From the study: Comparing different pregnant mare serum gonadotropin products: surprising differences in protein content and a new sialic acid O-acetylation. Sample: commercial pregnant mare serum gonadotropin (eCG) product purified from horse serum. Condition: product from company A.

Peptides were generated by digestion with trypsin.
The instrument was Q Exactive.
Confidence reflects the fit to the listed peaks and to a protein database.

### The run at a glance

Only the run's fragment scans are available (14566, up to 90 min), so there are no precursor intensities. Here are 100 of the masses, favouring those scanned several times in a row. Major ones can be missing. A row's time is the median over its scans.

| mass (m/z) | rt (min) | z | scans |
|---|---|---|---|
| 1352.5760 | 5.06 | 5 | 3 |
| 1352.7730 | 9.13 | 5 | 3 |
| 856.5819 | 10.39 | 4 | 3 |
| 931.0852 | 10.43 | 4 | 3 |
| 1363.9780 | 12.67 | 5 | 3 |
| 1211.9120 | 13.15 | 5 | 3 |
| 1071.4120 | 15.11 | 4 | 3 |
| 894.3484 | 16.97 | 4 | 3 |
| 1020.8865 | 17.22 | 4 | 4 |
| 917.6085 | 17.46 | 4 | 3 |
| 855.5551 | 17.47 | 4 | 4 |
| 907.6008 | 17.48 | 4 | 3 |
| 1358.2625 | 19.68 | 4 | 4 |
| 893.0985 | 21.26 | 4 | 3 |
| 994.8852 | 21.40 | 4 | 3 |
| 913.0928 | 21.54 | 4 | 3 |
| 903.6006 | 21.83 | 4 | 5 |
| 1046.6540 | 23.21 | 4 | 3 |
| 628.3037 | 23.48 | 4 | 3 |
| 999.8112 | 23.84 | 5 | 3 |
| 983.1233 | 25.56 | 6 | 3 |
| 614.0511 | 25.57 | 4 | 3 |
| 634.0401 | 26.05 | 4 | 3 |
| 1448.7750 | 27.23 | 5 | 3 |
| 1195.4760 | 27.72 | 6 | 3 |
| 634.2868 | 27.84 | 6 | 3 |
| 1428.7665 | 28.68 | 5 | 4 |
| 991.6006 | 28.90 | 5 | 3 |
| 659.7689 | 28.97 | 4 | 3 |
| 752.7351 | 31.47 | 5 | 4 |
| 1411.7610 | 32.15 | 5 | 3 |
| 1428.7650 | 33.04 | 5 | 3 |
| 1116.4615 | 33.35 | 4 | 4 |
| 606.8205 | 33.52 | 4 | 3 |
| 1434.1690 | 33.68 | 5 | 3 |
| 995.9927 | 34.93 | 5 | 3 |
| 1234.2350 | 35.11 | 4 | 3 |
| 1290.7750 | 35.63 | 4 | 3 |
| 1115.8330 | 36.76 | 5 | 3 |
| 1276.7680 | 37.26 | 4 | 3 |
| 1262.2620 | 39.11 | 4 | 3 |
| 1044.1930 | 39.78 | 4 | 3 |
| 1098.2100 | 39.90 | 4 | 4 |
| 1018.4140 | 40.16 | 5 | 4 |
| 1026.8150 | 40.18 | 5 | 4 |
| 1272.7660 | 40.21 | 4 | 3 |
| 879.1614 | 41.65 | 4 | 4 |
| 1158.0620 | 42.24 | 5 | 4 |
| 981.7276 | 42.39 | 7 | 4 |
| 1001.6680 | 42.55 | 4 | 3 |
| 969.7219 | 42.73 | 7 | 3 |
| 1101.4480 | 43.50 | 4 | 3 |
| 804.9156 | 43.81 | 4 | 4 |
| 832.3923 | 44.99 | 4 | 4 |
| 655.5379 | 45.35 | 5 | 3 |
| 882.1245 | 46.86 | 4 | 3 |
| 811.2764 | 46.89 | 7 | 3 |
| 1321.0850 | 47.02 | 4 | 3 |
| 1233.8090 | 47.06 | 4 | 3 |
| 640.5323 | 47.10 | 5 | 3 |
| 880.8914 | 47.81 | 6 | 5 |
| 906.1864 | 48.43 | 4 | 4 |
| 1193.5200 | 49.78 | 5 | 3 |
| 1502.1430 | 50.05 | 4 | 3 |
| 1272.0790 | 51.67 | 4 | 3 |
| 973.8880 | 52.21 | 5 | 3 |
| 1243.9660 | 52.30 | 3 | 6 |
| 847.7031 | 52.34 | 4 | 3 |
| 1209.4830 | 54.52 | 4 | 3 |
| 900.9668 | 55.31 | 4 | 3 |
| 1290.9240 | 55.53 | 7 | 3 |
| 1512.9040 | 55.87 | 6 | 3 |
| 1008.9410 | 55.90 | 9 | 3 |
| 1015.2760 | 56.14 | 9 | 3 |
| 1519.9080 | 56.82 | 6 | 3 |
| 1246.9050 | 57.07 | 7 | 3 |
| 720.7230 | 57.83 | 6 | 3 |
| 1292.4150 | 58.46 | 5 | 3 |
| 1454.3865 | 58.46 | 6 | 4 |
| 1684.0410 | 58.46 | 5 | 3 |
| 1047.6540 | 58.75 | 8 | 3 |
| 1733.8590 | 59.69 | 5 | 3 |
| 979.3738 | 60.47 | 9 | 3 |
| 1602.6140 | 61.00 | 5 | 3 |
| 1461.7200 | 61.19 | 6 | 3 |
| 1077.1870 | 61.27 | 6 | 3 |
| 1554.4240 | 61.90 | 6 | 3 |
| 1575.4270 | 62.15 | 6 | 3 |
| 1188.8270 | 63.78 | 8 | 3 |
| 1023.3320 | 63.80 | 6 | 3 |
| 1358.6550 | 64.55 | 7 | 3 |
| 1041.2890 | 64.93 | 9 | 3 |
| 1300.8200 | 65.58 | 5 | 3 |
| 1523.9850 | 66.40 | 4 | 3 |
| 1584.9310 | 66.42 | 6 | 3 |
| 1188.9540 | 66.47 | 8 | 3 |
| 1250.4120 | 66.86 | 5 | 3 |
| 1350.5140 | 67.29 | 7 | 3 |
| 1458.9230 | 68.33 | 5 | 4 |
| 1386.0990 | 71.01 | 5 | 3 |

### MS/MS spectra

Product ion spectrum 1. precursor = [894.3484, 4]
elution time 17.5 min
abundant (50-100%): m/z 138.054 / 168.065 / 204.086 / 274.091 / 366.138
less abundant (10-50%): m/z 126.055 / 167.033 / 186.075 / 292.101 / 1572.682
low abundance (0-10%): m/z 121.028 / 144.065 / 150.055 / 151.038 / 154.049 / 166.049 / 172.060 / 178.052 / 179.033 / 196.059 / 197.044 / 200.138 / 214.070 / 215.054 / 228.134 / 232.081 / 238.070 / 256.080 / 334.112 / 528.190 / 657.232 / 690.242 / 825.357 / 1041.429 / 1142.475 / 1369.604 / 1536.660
Fragment ions:
825.357,y7
1041.429,y9 +SE
1142.475,y10 +T
228.134,b2 +NI
200.138,a2
138.054,oxonium HexNAc fragment
144.065,oxonium HexNAc fragment
168.065,oxonium HexNAc-2H2O
186.075,oxonium HexNAc-H2O
204.086,oxonium HexNAc
274.091,oxonium NeuAc-H2O
292.101,oxonium NeuAc
366.138,oxonium HexHexNAc
528.190,oxonium Hex2HexNAc
657.232,oxonium HexHexNAcNeuAc
1369.604,Y0
1572.682,Y1
Best match: N(HexNAc4Hex5NeuAc2)ITSESTC(cam)C(cam)VAK (90%)

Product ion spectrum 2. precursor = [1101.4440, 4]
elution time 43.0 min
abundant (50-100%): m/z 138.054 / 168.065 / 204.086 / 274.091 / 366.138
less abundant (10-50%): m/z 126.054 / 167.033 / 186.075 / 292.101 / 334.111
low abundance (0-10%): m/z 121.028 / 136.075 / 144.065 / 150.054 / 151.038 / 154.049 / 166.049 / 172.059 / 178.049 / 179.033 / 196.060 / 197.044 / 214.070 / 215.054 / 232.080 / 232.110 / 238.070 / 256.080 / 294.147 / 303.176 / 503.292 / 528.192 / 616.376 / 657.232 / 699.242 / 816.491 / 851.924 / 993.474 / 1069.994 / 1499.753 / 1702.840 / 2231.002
Fragment ions:
303.176,y2 +QR
503.292,y4 +TV
616.376,y5 +L
816.491,y7 +SI
232.110,a2
138.054,oxonium HexNAc fragment
144.065,oxonium HexNAc fragment
168.065,oxonium HexNAc-2H2O
186.075,oxonium HexNAc-H2O
204.086,oxonium HexNAc
274.091,oxonium NeuAc-H2O
292.101,oxonium NeuAc
366.138,oxonium HexHexNAc
528.192,oxonium Hex2HexNAc
657.232,oxonium HexHexNAcNeuAc
851.924,Y1++
1499.753,Y0
1702.840,Y1
136.075,immonium Y
Best match: C(cam)VYNFSILTVQR with an N-glycan of about 2902 Da, composition not settled, taking the precursor as the M+1 isotope peak (90%)

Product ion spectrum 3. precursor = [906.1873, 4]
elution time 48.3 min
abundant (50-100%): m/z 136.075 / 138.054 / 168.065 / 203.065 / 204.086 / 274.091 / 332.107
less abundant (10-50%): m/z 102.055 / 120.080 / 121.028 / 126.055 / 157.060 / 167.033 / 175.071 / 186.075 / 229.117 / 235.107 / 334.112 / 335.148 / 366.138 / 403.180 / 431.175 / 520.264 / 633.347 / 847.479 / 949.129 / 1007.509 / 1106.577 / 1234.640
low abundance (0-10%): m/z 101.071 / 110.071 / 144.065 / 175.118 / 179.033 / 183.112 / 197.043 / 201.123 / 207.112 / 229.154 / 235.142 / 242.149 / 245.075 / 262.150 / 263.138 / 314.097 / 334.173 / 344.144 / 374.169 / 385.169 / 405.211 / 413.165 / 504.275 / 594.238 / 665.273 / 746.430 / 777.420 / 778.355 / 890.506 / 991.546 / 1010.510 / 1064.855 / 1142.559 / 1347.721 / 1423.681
Fragment ions:
175.118,y1 +R
335.148,y2 +C(cam)
520.264,y3 +K(cam)
633.347,y4 +L
746.430,y5 +L
847.479,y6 +T
1007.509,y7 +C(cam)
1106.577,y8 +V
1234.640,y9 +Q
1347.721,y10 +L
1142.559,y18++
203.065,b2 +SD
332.107,b3 +E
431.175,b4 +V
594.238,b5 +Y
665.273,b6 +A
778.355,b7 +L
314.097,b3-H2O
413.165,b4-H2O
175.071,a2
403.180,a4
183.112,internal TV-H2O
201.123,internal TV
207.112,internal YA-CO
229.117,internal EV
235.107,internal YA
235.142,internal VY-CO
242.149,internal LQ
245.075,internal DE
263.138,internal VY
334.173,internal VYA
344.144,internal DEV
405.211,internal YLQ
101.071,immonium Q
102.055,immonium E
110.071,immonium H
120.080,immonium F
136.075,immonium Y
Best match: SDEVYALGAFDGLHTVEGSYYLQVC(cam)TLLK(cam)C(cam)R (90%)

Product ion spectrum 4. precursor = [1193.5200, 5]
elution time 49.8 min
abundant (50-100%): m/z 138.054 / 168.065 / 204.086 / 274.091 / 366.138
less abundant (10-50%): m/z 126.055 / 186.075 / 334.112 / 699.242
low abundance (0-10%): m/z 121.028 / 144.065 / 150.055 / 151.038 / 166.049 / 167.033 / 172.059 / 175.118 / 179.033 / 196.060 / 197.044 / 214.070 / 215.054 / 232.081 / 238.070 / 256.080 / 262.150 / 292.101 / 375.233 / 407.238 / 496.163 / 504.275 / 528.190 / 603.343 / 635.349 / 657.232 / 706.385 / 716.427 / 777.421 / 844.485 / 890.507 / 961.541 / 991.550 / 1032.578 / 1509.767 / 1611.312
Fragment ions:
175.118,y1 +R
262.150,y2 +S
375.233,y3 +I
504.275,y4 +E
603.343,y5 +V
716.427,y6 +L
844.485,y7 +Q
991.550,y8 +F
407.238,b4
635.349,b6 +VE
706.385,b7 +A
777.421,b8 +A
890.507,b9 +L
961.541,b10 +A
1032.578,b11 +A
138.054,oxonium HexNAc fragment
144.065,oxonium HexNAc fragment
168.065,oxonium HexNAc-2H2O
186.075,oxonium HexNAc-H2O
204.086,oxonium HexNAc
274.091,oxonium NeuAc-H2O
292.101,oxonium NeuAc
366.138,oxonium HexHexNAc
528.190,oxonium Hex2HexNAc
657.232,oxonium HexHexNAcNeuAc
1509.767,Y0++
1611.312,Y1++
Best match: VVHAVEAALAAFNAQNNGSYFQLVEISR carrying about 2944 Da of N-glycan of unsettled composition, taking the precursor as the M+1 isotope peak (90%)

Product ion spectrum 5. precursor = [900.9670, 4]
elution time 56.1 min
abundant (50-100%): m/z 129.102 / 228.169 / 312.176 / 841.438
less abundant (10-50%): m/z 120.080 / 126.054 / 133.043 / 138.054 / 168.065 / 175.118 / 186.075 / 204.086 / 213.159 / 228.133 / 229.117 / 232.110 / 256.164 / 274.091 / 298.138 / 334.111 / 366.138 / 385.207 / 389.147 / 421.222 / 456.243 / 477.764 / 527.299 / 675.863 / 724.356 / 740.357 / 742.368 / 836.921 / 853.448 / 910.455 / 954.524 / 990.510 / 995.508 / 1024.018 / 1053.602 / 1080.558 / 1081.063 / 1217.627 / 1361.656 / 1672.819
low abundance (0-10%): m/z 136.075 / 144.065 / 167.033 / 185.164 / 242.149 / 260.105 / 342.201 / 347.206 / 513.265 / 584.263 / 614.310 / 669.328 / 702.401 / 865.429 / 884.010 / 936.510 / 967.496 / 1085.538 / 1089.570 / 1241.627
Fragment ions:
175.118,y1 +R
312.176,y2 +H
669.328,y5 +LED
853.448,y7 +LA
990.510,y8 +H
1089.570,y9 +V
1217.627,y10 +Q
1672.819,y15
836.921,y15++
910.455,y16++ +F
995.508,y18++ +GL
1024.018,y19++ +G
1080.558,y20++ +L
256.164,b2 +(cam)-VV
385.207,b3 +E
456.243,b4 +A
513.265,b5 +G
614.310,b6 +T
742.368,b7 +Q
841.438,b8 +V
954.524,b9 +L
724.356,b7-H2O
936.510,b9-H2O
129.102,a1
228.169,a2
185.164,internal VL-CO
213.159,internal VL
228.133,internal QV
229.117,internal VE
232.110,internal C(cam)V-CO
260.105,internal C(cam)V
342.201,internal LVE
389.147,internal VEC(cam)
584.263,internal PASEAQ
120.080,immonium F
133.043,immonium C(cam)
1081.063,y20++ 13C
Best match: (cam)-VVEAGTQVLVEC(cam)VLGGLFPASEAQVHLALEDHR (70%)

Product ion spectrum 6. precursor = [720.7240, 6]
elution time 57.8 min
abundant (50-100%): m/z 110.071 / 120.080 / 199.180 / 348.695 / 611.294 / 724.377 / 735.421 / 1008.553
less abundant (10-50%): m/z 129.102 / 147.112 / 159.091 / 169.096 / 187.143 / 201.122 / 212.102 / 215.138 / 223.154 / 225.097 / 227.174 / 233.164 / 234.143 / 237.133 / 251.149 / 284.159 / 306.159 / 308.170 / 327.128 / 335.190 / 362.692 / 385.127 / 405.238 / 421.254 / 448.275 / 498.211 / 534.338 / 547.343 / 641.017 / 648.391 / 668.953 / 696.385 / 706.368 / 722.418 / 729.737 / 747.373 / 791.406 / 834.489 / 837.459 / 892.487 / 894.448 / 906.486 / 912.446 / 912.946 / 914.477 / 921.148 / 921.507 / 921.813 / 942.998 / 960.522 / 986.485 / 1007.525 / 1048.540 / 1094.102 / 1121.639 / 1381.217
Fragment ions:
147.112,y1 +K
234.143,y2 +S
335.190,y3 +T
448.275,y4 +L
547.343,y5 +V
648.391,y6 +T
735.421,y7 +S
834.489,y8 +V
1008.553,y10 +SS
1121.639,y11 +L
960.522,y18++
1094.102,y21++ +PAV
729.737,y21+++
1381.217,y26++
921.148,y26+++
227.174,b2 +LL
611.294,b5 +SHC(cam)
724.377,b6 +L
362.692,b6++
837.459,b7 +L
942.998,b17++
129.102,y1-H2O
706.368,b6-H2O
906.486,b8-H2O
1007.525,b9-H2O
199.180,a2
696.385,a6
169.096,internal PA
187.143,internal TL-CO
201.122,internal LS
212.102,internal PN
215.138,internal TL
223.154,internal HL-CO
225.097,internal SH
237.133,internal VH
251.149,internal HL
308.170,internal AVH
327.128,internal PND
385.127,internal SHC(cam)
421.254,internal LAVH
498.211,internal LSHC(cam)
110.071,immonium H
120.080,immonium F
Best match: LLSHC(cam)LLSTLAVHLPNDFTPAVHASLDKFLSSVSTVLTSK (90%)

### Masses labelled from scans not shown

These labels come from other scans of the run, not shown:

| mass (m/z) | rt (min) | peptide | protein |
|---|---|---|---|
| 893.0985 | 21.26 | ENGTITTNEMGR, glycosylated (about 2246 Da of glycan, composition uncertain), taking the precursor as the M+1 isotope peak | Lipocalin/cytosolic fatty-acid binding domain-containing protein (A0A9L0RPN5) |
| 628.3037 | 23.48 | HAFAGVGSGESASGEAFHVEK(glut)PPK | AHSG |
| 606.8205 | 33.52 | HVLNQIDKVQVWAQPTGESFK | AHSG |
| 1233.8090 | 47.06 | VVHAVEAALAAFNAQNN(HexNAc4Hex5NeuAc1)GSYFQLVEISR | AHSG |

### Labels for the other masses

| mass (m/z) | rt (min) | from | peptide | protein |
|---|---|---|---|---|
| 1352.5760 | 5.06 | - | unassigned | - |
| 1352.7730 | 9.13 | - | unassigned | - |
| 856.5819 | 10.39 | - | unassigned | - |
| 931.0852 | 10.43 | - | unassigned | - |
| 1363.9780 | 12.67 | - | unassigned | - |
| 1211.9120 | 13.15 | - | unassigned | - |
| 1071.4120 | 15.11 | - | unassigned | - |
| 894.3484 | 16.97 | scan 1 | N(HexNAc4Hex5NeuAc2)ITSESTC(cam)C(cam)VAK | CGA |
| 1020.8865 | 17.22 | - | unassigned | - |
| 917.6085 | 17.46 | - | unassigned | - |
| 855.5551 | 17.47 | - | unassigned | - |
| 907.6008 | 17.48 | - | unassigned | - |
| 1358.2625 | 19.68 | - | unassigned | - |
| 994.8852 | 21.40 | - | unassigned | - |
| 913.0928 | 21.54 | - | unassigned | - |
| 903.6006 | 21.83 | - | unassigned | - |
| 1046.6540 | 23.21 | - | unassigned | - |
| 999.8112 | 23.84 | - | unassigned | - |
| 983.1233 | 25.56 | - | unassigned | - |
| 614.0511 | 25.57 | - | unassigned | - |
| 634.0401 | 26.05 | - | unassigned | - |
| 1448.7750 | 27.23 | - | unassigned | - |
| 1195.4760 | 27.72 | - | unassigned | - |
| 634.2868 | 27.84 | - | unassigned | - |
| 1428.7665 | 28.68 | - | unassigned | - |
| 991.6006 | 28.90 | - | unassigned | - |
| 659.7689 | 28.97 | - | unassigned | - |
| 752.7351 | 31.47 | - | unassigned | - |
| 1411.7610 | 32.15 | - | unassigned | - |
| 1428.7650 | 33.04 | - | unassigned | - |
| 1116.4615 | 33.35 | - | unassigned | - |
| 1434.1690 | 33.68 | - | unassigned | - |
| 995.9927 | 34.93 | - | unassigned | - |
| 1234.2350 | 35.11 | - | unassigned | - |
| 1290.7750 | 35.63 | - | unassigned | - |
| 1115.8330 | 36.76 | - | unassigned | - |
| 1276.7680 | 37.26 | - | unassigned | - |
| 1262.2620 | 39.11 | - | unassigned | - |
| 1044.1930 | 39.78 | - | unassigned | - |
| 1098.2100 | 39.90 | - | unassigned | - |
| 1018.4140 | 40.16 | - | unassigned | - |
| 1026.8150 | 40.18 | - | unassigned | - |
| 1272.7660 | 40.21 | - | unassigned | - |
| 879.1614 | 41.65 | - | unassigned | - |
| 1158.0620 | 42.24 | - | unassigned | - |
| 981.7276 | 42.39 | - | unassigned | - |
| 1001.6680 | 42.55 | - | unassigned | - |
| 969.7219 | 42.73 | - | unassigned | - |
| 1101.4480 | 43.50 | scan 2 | C(cam)VYNFSILTVQR plus an N-glycan near 2902 Da; its composition is open, taking the precursor as the M+1 isotope peak | Lipocalin/cytosolic fatty-acid binding domain-containing protein (A0A9L0RPN5) |
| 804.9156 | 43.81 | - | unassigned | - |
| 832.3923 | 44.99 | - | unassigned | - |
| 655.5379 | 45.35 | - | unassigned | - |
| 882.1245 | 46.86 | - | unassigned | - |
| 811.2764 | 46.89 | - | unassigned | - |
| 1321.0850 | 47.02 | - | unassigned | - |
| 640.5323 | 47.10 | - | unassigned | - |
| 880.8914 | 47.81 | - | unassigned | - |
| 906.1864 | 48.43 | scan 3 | SDEVYALGAFDGLHTVEGSYYLQVC(cam)TLLK(cam)C(cam)R | VNN1 |
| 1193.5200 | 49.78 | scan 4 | VVHAVEAALAAFNAQNNGSYFQLVEISR with an N-glycan of about 2944 Da, composition not settled, taking the precursor as the M+1 isotope peak | AHSG |
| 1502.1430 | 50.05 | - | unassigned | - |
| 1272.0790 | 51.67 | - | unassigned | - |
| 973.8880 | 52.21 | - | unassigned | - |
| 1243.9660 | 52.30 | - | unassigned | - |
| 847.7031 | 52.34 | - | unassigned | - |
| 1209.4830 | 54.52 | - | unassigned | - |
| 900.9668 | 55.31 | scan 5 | (cam)-VVEAGTQVLVEC(cam)VLGGLFPASEAQVHLALEDHR (uncertain) | Intercellular adhesion molecule 1 (A0A9L0TK47), if the peptide is right |
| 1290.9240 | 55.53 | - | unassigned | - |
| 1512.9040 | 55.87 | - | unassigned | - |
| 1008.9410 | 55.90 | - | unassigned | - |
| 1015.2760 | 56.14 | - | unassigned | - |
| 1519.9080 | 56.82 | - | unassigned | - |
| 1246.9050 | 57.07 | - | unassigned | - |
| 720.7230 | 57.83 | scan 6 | LLSHC(cam)LLSTLAVHLPNDFTPAVHASLDKFLSSVSTVLTSK | HBA (or a close relative) |
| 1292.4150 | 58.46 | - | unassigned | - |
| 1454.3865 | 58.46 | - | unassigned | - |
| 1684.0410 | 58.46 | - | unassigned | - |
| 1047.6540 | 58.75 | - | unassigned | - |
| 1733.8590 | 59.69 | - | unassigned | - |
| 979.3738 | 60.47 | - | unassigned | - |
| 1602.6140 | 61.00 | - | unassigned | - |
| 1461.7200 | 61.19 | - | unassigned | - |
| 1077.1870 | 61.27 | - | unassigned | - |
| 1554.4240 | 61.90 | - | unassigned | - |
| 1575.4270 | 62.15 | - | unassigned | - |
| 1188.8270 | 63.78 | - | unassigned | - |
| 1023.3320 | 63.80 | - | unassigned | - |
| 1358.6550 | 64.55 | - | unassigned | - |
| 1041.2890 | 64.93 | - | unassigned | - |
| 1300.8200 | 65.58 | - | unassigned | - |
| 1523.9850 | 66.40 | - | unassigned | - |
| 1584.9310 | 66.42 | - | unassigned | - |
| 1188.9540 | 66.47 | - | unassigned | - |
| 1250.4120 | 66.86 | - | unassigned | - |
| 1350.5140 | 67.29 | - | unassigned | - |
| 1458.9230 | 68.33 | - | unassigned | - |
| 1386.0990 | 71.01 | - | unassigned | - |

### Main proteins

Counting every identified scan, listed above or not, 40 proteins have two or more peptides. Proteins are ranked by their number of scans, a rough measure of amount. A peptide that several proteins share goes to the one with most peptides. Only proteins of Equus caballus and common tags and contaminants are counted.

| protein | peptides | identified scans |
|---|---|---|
| Lipocalin/cytosolic fatty-acid binding domain-containing protein (LOC100050100, A0A9L0RPN5) | 18 | 336 |
| Alpha-2-HS-glycoprotein (AHSG, A0A5F5Q0V8) | 24 | 280 |
| Pantetheinase (VNN1, F6Z129) | 18 | 157 |
| Serpin family A member 1 (SERPINA1, F7CYP1) | 14 | 27 |
| Hemoglobin subunit alpha (HBA, P01958) | 8 | 25 |
| Maltase-glucoamylase (MGAM, A0A3Q2LDB5) | 9 | 15 |
| Alpha-2-macroglobulin (A2M, F6RI47) | 11 | 12 |
| Histidine-rich glycoprotein (hrg, A0A915VF08) | 8 | 11 |
| Alpha-1-B glycoprotein (A1BG, F6VJR6) | 6 | 11 |
| Selectin L (SELL, F7E0Z9) | 4 | 11 |
| Glycoprotein hormones alpha chain (CGA, P01220) | 3 | 10 |
| Ectonucleotide pyrophosphatase/phosphodiesterase family member 5 (ENPP5, A0A3Q2HFH0) | 6 | 8 |
| Albumin (ALB, P35747) | 5 | 8 |
| Serpin family G member 1 (SERPING1, F7CZW9) | 5 | 8 |
| Macrophage colony-stimulating factor 1 receptor (CSF1R, A0A9L0S2G1) | 4 | 8 |
| Fibrinogen alpha chain (FGA, A0A3Q2HTG2) | 5 | 7 |
| Lutropin/choriogonadotropin subunit beta (LHB, P08751) | 4 | 6 |
| Intercellular adhesion molecule 1 (A0A9L0TK47) | 2 | 6 |
| Serotransferrin (TF, P27425) | 5 | 5 |
| Transcobalamin 1 (TCN1, A0A9L0T6I6) | 5 | 5 |
| Tyrosine-protein kinase Mer (MERTK, F6Y5H9) | 4 | 5 |
| Trans-golgi network protein 2 (TGOLN2, A0A3Q2KP35) | 3 | 5 |
| Beta-1,4-glucuronyltransferase 1 (B4GAT1, F7D0B5) | 2 | 5 |
| Leucine rich alpha-2-glycoprotein 1 (LRG1, A0A9L0T558) | 4 | 4 |
| Inter-alpha-trypsin inhibitor heavy chain H1 (ITIH1, A0A9L0S1S1) | 3 | 4 |
| Hemopexin (HPX, F6X1I8) | 3 | 4 |
| Sushi domain-containing protein (A0A3Q2HSL5) | 3 | 3 |
| Transthyretin (TTR, F6UL68) | 3 | 3 |
| ABI family member 3 binding protein (ABI3BP, A0A3Q2HMS9) | 3 | 3 |
| Hemoglobin subunit beta (HBB, P02062) | 2 | 3 |
| Monocyte differentiation antigen CD14 (CD14, Q9TTT3) | 2 | 3 |
| E3 ubiquitin-protein ligase HUWE1 (HUWE1, A0A3Q2HWQ7) | 2 | 2 |
| Antithrombin-III (SERPINC1, A0A9L0S3J2) | 2 | 2 |
| Ig-like domain-containing protein (H9GZT5) | 2 | 2 |
| Timeless circadian regulator (APOF, F7B504) | 2 | 2 |
| Haptoglobin (LOC100067869, F6XWM5) | 2 | 2 |
| Protein AMBP (AMBP, A0A5F5PEG5) | 2 | 2 |
| Immunoglobulin gamma 1 heavy chain constant region (IGHC1, Q95M34) | 2 | 2 |
| Uteroglobin (A0A9L0R2T0) | 2 | 2 |
| 14-3-3 protein epsilon (YWHAE, A0A5F5PYF1) | 2 | 2 |